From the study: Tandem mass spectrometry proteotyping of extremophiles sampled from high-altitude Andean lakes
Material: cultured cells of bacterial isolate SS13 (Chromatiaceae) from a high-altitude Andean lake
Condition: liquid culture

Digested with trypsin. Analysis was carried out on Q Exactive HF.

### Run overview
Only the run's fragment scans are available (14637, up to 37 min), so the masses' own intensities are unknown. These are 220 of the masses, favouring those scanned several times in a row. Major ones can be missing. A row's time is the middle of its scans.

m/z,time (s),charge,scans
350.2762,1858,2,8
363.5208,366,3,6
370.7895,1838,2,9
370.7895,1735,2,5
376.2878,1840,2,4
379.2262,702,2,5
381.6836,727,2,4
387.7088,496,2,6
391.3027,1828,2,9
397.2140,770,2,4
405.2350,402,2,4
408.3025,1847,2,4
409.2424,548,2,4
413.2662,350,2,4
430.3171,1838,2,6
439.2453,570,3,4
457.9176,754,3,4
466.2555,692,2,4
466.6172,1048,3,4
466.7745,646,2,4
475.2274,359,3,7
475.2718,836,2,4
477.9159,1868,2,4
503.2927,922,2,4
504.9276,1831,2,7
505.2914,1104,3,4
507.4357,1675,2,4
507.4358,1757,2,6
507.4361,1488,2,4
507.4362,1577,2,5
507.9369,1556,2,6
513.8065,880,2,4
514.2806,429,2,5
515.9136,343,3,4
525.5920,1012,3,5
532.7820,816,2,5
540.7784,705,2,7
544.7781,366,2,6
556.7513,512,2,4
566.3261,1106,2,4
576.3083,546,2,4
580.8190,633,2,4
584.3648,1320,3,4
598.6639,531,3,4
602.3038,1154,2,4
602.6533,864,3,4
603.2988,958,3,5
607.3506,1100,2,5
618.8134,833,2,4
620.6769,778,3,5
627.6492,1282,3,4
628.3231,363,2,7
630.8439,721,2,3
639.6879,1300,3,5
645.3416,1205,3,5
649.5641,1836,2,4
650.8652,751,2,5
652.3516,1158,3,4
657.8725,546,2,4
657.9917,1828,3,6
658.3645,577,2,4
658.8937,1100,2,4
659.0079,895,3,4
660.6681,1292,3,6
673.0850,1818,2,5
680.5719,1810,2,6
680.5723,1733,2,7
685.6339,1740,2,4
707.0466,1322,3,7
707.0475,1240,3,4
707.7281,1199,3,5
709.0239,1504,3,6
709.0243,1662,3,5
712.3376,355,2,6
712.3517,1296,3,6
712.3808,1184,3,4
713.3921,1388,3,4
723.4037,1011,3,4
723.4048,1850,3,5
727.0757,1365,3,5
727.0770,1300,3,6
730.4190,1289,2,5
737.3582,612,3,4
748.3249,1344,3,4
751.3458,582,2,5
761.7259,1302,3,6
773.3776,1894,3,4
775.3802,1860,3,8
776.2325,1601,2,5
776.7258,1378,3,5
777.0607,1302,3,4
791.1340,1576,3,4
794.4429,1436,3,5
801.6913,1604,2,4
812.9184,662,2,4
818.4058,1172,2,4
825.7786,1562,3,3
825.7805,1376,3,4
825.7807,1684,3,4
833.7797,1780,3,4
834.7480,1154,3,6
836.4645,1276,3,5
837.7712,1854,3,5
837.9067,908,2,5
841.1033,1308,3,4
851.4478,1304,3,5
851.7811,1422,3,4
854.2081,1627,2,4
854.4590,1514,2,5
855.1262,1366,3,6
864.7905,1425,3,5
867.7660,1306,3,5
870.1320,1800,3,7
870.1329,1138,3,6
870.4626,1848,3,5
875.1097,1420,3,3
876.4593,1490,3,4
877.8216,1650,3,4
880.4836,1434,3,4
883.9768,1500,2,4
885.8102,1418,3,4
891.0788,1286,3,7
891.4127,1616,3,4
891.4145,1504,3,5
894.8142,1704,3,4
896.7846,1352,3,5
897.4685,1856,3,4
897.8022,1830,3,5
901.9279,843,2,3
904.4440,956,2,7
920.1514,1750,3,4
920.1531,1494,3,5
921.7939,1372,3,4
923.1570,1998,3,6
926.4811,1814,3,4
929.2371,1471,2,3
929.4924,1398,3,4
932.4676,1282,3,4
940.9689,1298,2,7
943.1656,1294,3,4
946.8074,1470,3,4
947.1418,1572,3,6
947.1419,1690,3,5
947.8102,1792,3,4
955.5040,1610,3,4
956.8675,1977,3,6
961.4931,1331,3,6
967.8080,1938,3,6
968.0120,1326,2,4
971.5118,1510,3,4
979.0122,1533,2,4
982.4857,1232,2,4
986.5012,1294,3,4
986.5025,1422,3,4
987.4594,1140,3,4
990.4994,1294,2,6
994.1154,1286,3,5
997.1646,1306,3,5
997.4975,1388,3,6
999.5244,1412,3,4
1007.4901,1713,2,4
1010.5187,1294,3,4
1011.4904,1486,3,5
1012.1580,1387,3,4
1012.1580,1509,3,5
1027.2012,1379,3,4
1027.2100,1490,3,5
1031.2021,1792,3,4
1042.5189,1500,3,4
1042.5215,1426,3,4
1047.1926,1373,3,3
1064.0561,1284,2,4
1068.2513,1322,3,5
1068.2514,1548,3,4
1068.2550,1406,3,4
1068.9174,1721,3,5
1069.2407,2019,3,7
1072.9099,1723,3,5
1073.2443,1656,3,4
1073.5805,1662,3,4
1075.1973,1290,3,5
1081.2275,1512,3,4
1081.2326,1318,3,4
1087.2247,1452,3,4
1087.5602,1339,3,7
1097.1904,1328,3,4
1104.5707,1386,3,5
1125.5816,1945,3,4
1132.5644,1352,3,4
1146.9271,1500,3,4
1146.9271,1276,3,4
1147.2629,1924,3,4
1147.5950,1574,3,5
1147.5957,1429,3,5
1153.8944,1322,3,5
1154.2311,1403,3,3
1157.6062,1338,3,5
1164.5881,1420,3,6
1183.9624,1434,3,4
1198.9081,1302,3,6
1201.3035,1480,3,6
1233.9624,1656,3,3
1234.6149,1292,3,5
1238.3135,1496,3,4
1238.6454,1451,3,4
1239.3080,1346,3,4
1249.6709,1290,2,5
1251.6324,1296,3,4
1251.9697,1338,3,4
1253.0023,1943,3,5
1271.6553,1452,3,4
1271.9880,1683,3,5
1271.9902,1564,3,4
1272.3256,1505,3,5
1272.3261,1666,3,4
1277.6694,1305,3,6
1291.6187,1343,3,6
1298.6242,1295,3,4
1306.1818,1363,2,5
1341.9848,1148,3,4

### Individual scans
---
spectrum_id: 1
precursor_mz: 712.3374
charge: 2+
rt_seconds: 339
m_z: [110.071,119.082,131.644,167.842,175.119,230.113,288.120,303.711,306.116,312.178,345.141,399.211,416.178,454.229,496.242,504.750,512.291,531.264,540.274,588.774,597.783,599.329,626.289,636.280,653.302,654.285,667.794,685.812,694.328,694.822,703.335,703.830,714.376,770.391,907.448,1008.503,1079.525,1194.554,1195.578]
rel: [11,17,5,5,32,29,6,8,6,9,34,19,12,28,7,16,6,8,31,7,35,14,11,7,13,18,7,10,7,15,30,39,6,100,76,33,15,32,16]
Interpretation: TQDATHGNSLSHR (prob. 99%)
Fragment assignments: 110.071 imm. H | 175.119 y1+ | 230.113 b2+ | 288.120 internal DAT | 312.178 y2+ | 345.141 b3+ | 399.211 y3+ | 416.178 b4+ | 454.229 y8++ | 496.242 y9-NH3++ | 504.750 y9++ | 512.291 y4+ | 531.264 y10-H2O++ | 540.274 y10++ | 588.774 y11-H2O++ | 597.783 y11++ | 599.329 y5+ | 626.289 a6+ | 636.280 b6-H2O+ | 653.302 y12-NH3++ | 654.285 b6+ | 703.335 precursor-H2O++ | 703.830 precursor-NH3++ | 770.391 y7+ | 907.448 y8+ | 1008.503 y9+ | 1079.525 y10+ | 1194.554 y11+

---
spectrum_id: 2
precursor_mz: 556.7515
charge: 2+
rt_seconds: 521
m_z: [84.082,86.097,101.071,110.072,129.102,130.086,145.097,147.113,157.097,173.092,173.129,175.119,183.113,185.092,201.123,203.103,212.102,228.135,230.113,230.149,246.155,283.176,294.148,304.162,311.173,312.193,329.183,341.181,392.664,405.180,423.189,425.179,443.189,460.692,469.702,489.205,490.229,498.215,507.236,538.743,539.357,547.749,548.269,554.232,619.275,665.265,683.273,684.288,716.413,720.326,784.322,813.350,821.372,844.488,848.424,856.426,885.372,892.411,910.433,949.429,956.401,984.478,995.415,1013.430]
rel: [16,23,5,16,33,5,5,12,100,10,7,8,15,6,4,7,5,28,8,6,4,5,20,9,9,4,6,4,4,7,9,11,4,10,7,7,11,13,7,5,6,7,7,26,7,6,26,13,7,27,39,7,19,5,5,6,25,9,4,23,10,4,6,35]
Interpretation: VGATTEMEM[Oxidation]K (prob. 99%)
Fragment assignments: 84.082 imm. K-NH3 | 129.102 a2+ | 130.086 y1-NH3+ | 145.097 internal AT-CO | 147.113 y1+ | 157.097 b2+ | 173.092 internal AT | 185.092 internal TT-H2O | 203.103 internal TT | 212.102 internal GAT-H2O | 228.135 b3+ | 230.113 internal GAT | 230.149 y2-CH4SO+ | 294.148 y2+ | 311.173 b4-H2O+ | 329.183 b4+ | 392.664 y6++ | 405.180 y3-H2O+ | 423.189 y3+ | 443.189 y7++ | 469.702 y8-H2O++ | 490.229 y4-CH4SO+ | 498.215 y9-H2O++ | 547.749 precursor-H2O++ | 554.232 y4+ | 619.275 y5-CH4SO+ | 665.265 y5-H2O+ | 683.273 y5+ | 720.326 y6-CH4SO+ | 784.322 y6+ | 821.372 y7-CH4SO+ | 885.372 y7+ | 892.411 y8-CH4SO+ | 949.429 y9-CH4SO+ | 956.401 y8+ | 995.415 y9-H2O+ | 1013.430 y9+

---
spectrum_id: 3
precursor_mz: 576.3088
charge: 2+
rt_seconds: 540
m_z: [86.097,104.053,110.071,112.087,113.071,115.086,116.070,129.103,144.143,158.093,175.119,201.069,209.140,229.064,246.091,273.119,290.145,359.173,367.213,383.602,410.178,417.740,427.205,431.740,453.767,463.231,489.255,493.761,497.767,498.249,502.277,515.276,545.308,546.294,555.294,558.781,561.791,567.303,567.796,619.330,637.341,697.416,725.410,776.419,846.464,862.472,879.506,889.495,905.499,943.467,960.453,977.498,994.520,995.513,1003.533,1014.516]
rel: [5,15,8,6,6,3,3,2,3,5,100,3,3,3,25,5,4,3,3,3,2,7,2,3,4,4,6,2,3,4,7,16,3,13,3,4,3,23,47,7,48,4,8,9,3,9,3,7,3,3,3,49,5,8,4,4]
Interpretation: MNIRPLHDR (prob. 99%)
Fragment assignments: 86.097 imm. L/I | 104.053 imm. M | 110.071 imm. H | 112.087 imm. R-NH3 | 158.093 y1-NH3+ | 175.119 y1+ | 229.064 b2-NH3+ | 246.091 b2+ | 273.119 y2-NH3+ | 290.145 y2+ | 359.173 b3+ | 410.178 y3-NH3+ | 427.205 y3+ | 431.740 b7++ | 453.767 y7++ | 463.231 internal PLHD | 489.255 b8++ | 498.249 b4-NH3+ | 502.277 y8-NH3++ | 515.276 b4+ | 567.303 precursor-H2O++ | 567.796 precursor-NH3++ | 619.330 y5-H2O+ | 637.341 y5+ | 697.416 a6+ | 725.410 b6+ | 776.419 y6-NH3+ | 862.472 b7+ | 889.495 y7-NH3+ | 977.498 b8+

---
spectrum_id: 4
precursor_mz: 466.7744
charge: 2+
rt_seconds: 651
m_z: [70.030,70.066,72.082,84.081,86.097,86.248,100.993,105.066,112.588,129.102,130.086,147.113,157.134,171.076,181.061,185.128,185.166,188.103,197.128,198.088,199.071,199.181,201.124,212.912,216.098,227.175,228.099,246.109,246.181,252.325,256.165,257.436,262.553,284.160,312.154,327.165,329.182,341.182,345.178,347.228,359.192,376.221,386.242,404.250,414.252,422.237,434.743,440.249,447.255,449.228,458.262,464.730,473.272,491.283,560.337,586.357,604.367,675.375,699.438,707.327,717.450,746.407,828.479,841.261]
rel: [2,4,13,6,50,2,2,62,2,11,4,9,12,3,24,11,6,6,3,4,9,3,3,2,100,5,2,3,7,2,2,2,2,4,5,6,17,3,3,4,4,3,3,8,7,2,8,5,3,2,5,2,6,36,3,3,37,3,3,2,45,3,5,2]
Interpretation: SQLISGTVK (prob. 99%)
Fragment assignments: 72.082 imm. V | 84.081 imm. K-NH3 | 86.097 imm. L/I | 129.102 y1-H2O+ | 130.086 y1-NH3+ | 147.113 y1+ | 188.103 a2+ | 198.088 b2-H2O+ | 199.071 b2-NH3+ | 199.181 internal LI-CO | 201.124 internal IS | 216.098 b2+ | 227.175 internal LI | 228.099 internal SGT-H2O | 246.109 internal SGT | 246.181 y2+ | 312.154 b3-NH3+ | 329.182 b3+ | 345.178 internal SGTV | 347.228 y3+ | 359.192 internal ISGT | 386.242 y4-H2O+ | 404.250 y4+ | 414.252 y8-H2O++ | 458.262 precursor-NH3++ | 473.272 y5-H2O+ | 491.283 y5+ | 586.357 y6-H2O+ | 604.367 y6+ | 699.438 y7-H2O+ | 717.450 y7+ | 828.479 y8-NH3+

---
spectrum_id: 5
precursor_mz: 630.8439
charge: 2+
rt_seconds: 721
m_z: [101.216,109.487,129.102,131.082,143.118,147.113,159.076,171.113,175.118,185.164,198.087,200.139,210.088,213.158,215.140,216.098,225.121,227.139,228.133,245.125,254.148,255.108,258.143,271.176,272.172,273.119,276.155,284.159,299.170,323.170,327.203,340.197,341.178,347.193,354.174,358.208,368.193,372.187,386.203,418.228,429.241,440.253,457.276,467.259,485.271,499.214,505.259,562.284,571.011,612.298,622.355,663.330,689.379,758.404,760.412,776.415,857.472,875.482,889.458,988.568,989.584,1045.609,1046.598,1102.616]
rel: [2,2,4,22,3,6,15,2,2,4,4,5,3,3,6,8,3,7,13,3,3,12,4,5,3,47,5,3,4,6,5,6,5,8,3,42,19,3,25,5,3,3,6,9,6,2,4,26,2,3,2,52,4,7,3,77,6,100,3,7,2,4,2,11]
Interpretation: SAGGIVLTGSAAEK (prob. 95%)
Fragment assignments: 129.102 y1-H2O+ | 131.082 a2+ | 143.118 internal GI-CO | 147.113 y1+ | 159.076 b2+ | 171.113 internal GI | 185.164 internal IV-CO | 198.087 b3-H2O+ | 213.158 internal IV | 215.140 internal LT | 216.098 b3+ | 228.133 internal GGI | 245.125 a4+ | 255.108 b4-H2O+ | 258.143 y2-H2O+ | 273.119 b4+ | 276.155 y2+ | 299.170 internal AGGI | 327.203 internal GGIV | 347.193 y3+ | 358.208 a5+ | 368.193 b5-H2O+ | 386.203 b5+ | 418.228 y4+ | 429.241 y9-H2O++ | 457.276 a6+ | 467.259 b6-H2O+ | 485.271 b6+ | 505.259 y5+ | 562.284 y6+ | 663.330 y7+ | 758.404 y8-H2O+ | 776.415 y8+ | 857.472 y9-H2O+ | 875.482 y9+ | 988.568 y10+ | 1102.616 y12+

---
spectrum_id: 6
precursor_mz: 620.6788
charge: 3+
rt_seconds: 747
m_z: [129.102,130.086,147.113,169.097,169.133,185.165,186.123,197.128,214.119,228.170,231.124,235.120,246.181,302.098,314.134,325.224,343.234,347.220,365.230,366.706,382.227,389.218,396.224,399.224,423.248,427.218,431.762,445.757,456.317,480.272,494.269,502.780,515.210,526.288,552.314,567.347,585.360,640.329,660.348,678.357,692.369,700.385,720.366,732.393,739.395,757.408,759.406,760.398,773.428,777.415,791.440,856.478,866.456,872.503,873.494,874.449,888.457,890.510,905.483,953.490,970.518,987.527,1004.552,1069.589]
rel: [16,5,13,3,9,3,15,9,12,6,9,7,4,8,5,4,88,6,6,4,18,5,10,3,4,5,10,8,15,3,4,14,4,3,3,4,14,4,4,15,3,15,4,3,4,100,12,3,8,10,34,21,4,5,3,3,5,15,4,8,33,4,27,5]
Interpretation: VKHPSEIVNVGDEIPVK (prob. 99%)
Fragment assignments: 129.102 y1-H2O+ | 130.086 y1-NH3+ | 147.113 y1+ | 169.133 internal PV-CO | 186.123 internal VN-CO | 197.128 internal PV | 214.119 internal VN | 228.170 b2+ | 235.120 internal HP | 246.181 y2+ | 302.098 internal GDE | 314.134 internal PSE | 325.224 y3-H2O+ | 343.234 y3+ | 347.220 b3-H2O+ | 365.230 b3+ | 396.224 b7++ | 427.218 internal PSEI | 445.757 b8++ | 456.317 y4+ | 494.269 b9-NH3++ | 502.780 b9++ | 526.288 y10-H2O++ | 552.314 b10++ | 567.347 y5-H2O+ | 585.360 y5+ | 640.329 internal PSEIVN | 660.348 b6-H2O+ | 678.357 b6+ | 700.385 y6+ | 739.395 y7-H2O+ | 757.408 y7+ | 759.406 b14++ | 773.428 b7-H2O+ | 791.440 b7+ | 856.478 y8+ | 872.503 b8-H2O+ | 890.510 b8+ | 953.490 y9-NH3+ | 970.518 y9+ | 987.527 b9-NH3+ | 1004.552 b9+ | 1069.589 y10+

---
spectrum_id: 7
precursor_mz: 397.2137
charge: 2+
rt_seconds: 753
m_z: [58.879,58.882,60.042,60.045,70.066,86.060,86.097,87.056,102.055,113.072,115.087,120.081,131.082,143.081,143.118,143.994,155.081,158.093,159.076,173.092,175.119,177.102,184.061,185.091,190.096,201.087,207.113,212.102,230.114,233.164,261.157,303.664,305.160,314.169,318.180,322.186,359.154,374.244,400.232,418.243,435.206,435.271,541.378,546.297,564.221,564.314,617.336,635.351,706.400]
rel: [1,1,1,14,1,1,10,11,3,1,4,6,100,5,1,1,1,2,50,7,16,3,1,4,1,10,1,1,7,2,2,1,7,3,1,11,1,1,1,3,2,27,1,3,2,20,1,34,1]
Interpretation: SAAELFR (prob. 99%)
Fragment assignments: 60.045 a1+ | 86.097 imm. L/I | 102.055 imm. E | 115.087 internal AA-CO | 120.081 imm. F | 131.082 a2+ | 143.081 internal AA | 158.093 y1-NH3+ | 159.076 b2+ | 173.092 internal AE-CO | 175.119 y1+ | 201.087 internal AE | 212.102 b3-H2O+ | 230.114 b3+ | 305.160 y2-NH3+ | 314.169 internal AEL | 318.180 y5++ | 322.186 y2+ | 359.154 b4+ | 418.243 y3-NH3+ | 435.271 y3+ | 564.314 y4+ | 617.336 y5-H2O+ | 635.351 y5+

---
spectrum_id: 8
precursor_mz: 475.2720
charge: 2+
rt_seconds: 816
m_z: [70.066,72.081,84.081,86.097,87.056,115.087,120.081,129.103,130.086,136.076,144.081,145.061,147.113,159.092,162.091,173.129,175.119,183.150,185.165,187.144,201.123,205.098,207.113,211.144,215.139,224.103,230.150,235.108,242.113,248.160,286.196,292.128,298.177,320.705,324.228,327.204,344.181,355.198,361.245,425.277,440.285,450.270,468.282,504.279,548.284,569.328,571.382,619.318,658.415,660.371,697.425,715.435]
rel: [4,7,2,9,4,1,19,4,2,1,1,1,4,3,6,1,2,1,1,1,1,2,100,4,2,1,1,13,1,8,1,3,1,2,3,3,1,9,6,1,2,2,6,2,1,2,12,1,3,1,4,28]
Interpretation: SFGSPLITK (prob. 99%)
Fragment assignments: 70.066 imm. P | 84.081 imm. K-NH3 | 86.097 imm. L/I | 120.081 imm. F | 129.103 y1-H2O+ | 130.086 y1-NH3+ | 145.061 internal GS | 147.113 y1+ | 183.150 internal PL-CO | 187.144 internal IT-CO | 205.098 internal FG | 207.113 a2+ | 211.144 internal PL | 215.139 internal IT | 224.103 internal GSP-H2O | 230.150 y2-H2O+ | 235.108 b2+ | 242.113 internal GSP | 248.160 y2+ | 286.196 y5++ | 292.128 b3+ | 298.177 internal SPL | 320.705 y6-H2O++ | 324.228 internal PLI | 355.198 internal GSPL | 361.245 y3+ | 425.277 internal PLIT | 571.382 y5+ | 658.415 y6+ | 697.425 y7-H2O+ | 715.435 y7+

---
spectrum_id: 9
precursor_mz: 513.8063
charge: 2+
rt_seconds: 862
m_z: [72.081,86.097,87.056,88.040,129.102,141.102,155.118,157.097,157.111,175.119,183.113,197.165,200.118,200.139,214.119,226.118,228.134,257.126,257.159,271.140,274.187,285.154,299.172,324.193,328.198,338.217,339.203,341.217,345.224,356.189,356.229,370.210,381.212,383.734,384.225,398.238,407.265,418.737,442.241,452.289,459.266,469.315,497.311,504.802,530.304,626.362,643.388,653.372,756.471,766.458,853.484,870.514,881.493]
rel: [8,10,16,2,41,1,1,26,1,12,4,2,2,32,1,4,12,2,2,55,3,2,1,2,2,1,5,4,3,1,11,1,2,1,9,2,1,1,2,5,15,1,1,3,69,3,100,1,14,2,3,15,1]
Interpretation: GVNILANAVR (prob. 99%)
Fragment assignments: 72.081 imm. V | 86.097 imm. L/I | 87.056 imm. N | 129.102 a2+ | 157.097 b2+ | 175.119 y1+ | 200.139 internal NI-CO | 214.119 internal VN | 228.134 internal NI | 257.126 internal ANA | 257.159 y2-NH3+ | 271.140 b3+ | 274.187 y2+ | 285.154 internal NAV | 299.172 internal LAN | 328.198 y3-NH3+ | 341.217 internal NIL | 345.224 y3+ | 356.229 a4+ | 370.210 internal LANA | 384.225 b4+ | 442.241 y4-NH3+ | 459.266 y4+ | 469.315 a5+ | 497.311 b5+ | 504.802 precursor-H2O++ | 530.304 y5+ | 626.362 y6-NH3+ | 643.388 y6+ | 756.471 y7+ | 853.484 y8-NH3+ | 870.514 y8+

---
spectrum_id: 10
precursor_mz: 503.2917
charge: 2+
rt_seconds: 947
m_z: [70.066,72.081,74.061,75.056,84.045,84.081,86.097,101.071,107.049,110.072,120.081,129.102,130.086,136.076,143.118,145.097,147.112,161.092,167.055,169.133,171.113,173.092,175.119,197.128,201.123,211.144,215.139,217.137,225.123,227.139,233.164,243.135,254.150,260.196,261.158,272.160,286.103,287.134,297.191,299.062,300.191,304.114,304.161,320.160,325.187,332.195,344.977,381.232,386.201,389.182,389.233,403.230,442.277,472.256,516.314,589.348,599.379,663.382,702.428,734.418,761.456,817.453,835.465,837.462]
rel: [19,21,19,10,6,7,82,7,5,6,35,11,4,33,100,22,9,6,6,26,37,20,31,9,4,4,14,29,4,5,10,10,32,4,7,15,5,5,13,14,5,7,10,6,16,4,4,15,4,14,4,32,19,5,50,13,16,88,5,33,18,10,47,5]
Interpretation: GITAFIVER (prob. 99%)
Fragment assignments: 72.081 imm. V | 74.061 imm. T | 84.045 imm. E-H2O | 86.097 imm. L/I | 120.081 imm. F | 143.118 a2+ | 145.097 internal TA-CO | 171.113 b2+ | 173.092 internal TA | 175.119 y1+ | 197.128 internal IT-H2O | 215.139 internal IT | 233.164 internal FI-CO | 254.150 b3-H2O+ | 261.158 internal FI | 272.160 b3+ | 287.134 y2-NH3+ | 304.161 y2+ | 320.160 internal TAF | 325.187 b4-H2O+ | 332.195 y5++ | 386.201 y3-NH3+ | 403.230 y3+ | 472.256 b5-H2O+ | 516.314 y4+ | 663.382 y5+ | 734.418 y6+ | 817.453 y7-H2O+ | 835.465 y7+

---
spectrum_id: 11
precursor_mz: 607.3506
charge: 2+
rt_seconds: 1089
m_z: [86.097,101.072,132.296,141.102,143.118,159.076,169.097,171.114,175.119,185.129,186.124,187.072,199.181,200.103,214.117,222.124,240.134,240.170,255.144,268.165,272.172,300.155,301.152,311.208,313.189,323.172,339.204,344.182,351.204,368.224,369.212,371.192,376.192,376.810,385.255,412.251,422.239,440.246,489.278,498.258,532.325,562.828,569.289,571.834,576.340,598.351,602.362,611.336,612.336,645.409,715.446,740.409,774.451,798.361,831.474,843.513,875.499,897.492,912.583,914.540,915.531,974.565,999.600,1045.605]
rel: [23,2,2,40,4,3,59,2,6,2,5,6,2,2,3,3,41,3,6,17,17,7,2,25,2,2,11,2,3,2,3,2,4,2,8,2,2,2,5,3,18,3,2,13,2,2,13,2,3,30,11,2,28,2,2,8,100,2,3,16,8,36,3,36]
Interpretation: DAIAQILINSR (prob. 99%)
Fragment assignments: 86.097 imm. L/I | 101.072 imm. Q | 159.076 a2+ | 175.119 y1+ | 187.072 b2+ | 300.155 b3+ | 371.192 b4+ | 376.192 y3+ | 489.278 y4+ | 602.362 y5+ | 612.336 b6+ | 715.446 y6+ | 914.540 y8+

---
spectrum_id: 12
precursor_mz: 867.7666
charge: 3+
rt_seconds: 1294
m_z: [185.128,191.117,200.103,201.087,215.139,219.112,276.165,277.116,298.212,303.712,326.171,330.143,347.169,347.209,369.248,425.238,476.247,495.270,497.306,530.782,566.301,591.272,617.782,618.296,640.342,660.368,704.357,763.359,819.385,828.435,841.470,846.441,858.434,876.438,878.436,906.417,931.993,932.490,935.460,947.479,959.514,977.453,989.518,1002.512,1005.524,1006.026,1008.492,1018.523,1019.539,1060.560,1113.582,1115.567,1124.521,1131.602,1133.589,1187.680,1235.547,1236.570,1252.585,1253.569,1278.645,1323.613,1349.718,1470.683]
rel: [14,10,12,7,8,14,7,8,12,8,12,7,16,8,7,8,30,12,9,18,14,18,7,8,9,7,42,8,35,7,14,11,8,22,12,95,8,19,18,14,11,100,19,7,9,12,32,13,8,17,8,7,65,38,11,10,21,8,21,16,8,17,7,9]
Interpretation: LALAQYSELAAFAQFASDLDEATR (prob. 99%)
Fragment assignments: 185.128 b2+ | 191.117 internal AF-CO | 200.103 internal AQ | 201.087 internal EA | 219.112 internal AF | 276.165 y2+ | 298.212 b3+ | 347.169 internal FAQ | 347.209 y3+ | 369.248 b4+ | 476.247 y4+ | 497.306 b5+ | 591.272 y5+ | 617.782 y11-H2O++ | 660.368 b6+ | 704.357 y6+ | 819.385 y7+ | 858.434 b8-H2O+ | 876.438 b8+ | 906.417 y8+ | 977.453 y9+ | 989.518 b9+ | 1060.560 b10+ | 1113.582 b11-H2O+ | 1124.521 y10+ | 1131.602 b11+ | 1235.547 y11-NH3+ | 1252.585 y11+ | 1323.613 y12+ | 1349.718 b13+ | 1470.683 y13+

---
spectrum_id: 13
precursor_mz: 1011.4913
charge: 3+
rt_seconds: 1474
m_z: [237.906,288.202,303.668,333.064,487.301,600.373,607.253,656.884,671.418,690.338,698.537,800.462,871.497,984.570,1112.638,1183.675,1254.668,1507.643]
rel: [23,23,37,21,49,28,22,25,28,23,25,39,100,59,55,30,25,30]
Interpretation: ATEAMQHAGADFNYAEAAAQLAEAIAQLR (prob. 90%)
Fragment assignments: 288.202 y2+ | 487.301 y4+ | 607.253 b12-NH3++ | 671.418 y6+ | 800.462 y7+ | 871.497 y8+ | 1112.638 y10+ | 1183.675 y11+

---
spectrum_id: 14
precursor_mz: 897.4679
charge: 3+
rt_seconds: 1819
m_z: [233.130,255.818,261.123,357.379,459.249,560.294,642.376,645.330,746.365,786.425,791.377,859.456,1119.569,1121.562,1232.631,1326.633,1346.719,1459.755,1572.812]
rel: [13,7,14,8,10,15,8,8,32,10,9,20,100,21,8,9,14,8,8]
Interpretation: AKIELSSASQTEVNLPYITADASGPK (prob. 90%)
Fragment assignments: 233.130 internal PY-CO | 261.123 internal PY | 459.249 y5+ | 560.294 y11++ | 642.376 b6+ | 645.330 y7+ | 746.365 y8+ | 786.425 b15++ | 859.456 y9+ | 1119.569 y11+ | 1232.631 y12+ | 1346.719 y13+

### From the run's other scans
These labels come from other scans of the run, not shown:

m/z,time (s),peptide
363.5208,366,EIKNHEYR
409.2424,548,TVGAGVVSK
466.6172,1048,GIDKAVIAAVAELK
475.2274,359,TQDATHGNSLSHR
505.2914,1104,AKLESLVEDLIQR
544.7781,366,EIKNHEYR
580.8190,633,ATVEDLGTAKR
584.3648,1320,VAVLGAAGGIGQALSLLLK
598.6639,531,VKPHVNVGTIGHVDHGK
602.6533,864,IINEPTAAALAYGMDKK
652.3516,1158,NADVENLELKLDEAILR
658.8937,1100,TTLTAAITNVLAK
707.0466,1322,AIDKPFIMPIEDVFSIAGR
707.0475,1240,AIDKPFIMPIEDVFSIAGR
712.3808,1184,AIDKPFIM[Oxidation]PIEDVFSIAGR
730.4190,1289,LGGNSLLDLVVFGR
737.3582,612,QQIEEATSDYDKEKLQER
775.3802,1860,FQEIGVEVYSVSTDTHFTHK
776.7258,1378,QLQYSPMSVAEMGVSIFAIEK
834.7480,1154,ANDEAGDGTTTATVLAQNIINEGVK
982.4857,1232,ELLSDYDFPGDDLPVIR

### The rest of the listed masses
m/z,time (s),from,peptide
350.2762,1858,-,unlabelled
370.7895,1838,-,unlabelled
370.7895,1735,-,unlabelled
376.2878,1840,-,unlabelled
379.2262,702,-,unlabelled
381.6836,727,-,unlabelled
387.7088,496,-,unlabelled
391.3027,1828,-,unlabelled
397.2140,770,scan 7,SAAELFR
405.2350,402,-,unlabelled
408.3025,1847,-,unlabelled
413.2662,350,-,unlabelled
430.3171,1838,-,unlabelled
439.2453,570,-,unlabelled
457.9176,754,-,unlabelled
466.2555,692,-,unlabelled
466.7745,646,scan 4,SQLISGTVK
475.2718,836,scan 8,SFGSPLITK
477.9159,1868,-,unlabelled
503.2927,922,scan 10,GITAFIVER
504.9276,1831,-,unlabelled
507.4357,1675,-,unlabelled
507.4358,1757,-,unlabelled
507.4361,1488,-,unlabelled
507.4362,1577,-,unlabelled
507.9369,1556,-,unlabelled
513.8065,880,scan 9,GVNILANAVR
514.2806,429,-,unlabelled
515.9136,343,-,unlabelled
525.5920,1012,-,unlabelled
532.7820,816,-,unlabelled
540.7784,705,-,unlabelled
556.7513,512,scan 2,VGATTEMEM[Oxidation]K
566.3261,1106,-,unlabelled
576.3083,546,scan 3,MNIRPLHDR
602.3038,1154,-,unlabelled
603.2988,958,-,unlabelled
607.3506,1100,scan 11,DAIAQILINSR
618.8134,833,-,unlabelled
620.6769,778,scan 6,VKHPSEIVNVGDEIPVK
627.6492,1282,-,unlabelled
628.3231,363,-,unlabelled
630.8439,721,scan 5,SAGGIVLTGSAAEK
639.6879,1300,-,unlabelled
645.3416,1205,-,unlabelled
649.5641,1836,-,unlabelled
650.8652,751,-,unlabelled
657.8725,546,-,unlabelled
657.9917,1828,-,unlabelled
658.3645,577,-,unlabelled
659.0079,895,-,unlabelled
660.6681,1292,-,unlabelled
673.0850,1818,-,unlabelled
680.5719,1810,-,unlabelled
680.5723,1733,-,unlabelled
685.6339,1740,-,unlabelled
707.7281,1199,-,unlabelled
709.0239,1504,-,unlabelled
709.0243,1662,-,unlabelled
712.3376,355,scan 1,TQDATHGNSLSHR
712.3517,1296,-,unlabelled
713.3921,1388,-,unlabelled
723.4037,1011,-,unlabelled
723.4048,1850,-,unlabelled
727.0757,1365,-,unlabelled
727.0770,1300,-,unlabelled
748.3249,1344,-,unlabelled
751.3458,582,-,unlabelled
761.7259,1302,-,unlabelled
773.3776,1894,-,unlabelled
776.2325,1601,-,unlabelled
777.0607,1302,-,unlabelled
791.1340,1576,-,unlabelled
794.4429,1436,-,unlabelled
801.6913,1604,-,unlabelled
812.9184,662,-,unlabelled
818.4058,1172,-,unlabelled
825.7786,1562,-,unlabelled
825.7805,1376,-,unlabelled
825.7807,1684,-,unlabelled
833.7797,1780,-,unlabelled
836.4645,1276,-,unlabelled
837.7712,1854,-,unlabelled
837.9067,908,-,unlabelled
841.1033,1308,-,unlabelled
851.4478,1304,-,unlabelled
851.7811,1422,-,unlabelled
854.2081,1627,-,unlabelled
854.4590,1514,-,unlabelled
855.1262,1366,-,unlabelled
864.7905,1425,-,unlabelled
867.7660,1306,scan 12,LALAQYSELAAFAQFASDLDEATR
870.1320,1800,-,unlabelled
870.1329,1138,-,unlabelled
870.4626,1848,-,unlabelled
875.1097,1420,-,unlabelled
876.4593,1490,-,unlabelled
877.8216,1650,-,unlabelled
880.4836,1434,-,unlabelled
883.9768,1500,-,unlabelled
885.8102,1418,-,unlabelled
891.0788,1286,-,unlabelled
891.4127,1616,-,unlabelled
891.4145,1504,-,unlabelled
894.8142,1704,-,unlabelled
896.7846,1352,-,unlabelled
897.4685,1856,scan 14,AKIELSSASQTEVNLPYITADASGPK
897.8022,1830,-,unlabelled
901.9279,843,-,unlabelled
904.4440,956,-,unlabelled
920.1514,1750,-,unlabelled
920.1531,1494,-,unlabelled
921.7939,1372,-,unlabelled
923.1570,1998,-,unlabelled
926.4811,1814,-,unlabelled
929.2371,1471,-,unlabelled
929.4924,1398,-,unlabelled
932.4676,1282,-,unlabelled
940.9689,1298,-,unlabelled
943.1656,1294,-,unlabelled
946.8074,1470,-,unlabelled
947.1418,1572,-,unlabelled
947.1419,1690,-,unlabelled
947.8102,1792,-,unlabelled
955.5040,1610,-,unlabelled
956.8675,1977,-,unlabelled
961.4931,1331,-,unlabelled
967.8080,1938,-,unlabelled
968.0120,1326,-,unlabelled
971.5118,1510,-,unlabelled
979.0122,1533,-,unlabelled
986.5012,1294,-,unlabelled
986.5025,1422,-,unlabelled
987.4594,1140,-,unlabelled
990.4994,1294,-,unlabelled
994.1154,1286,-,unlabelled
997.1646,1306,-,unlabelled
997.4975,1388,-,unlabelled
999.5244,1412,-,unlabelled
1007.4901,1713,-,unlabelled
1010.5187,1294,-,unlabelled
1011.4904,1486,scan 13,ATEAMQHAGADFNYAEAAAQLAEAIAQLR
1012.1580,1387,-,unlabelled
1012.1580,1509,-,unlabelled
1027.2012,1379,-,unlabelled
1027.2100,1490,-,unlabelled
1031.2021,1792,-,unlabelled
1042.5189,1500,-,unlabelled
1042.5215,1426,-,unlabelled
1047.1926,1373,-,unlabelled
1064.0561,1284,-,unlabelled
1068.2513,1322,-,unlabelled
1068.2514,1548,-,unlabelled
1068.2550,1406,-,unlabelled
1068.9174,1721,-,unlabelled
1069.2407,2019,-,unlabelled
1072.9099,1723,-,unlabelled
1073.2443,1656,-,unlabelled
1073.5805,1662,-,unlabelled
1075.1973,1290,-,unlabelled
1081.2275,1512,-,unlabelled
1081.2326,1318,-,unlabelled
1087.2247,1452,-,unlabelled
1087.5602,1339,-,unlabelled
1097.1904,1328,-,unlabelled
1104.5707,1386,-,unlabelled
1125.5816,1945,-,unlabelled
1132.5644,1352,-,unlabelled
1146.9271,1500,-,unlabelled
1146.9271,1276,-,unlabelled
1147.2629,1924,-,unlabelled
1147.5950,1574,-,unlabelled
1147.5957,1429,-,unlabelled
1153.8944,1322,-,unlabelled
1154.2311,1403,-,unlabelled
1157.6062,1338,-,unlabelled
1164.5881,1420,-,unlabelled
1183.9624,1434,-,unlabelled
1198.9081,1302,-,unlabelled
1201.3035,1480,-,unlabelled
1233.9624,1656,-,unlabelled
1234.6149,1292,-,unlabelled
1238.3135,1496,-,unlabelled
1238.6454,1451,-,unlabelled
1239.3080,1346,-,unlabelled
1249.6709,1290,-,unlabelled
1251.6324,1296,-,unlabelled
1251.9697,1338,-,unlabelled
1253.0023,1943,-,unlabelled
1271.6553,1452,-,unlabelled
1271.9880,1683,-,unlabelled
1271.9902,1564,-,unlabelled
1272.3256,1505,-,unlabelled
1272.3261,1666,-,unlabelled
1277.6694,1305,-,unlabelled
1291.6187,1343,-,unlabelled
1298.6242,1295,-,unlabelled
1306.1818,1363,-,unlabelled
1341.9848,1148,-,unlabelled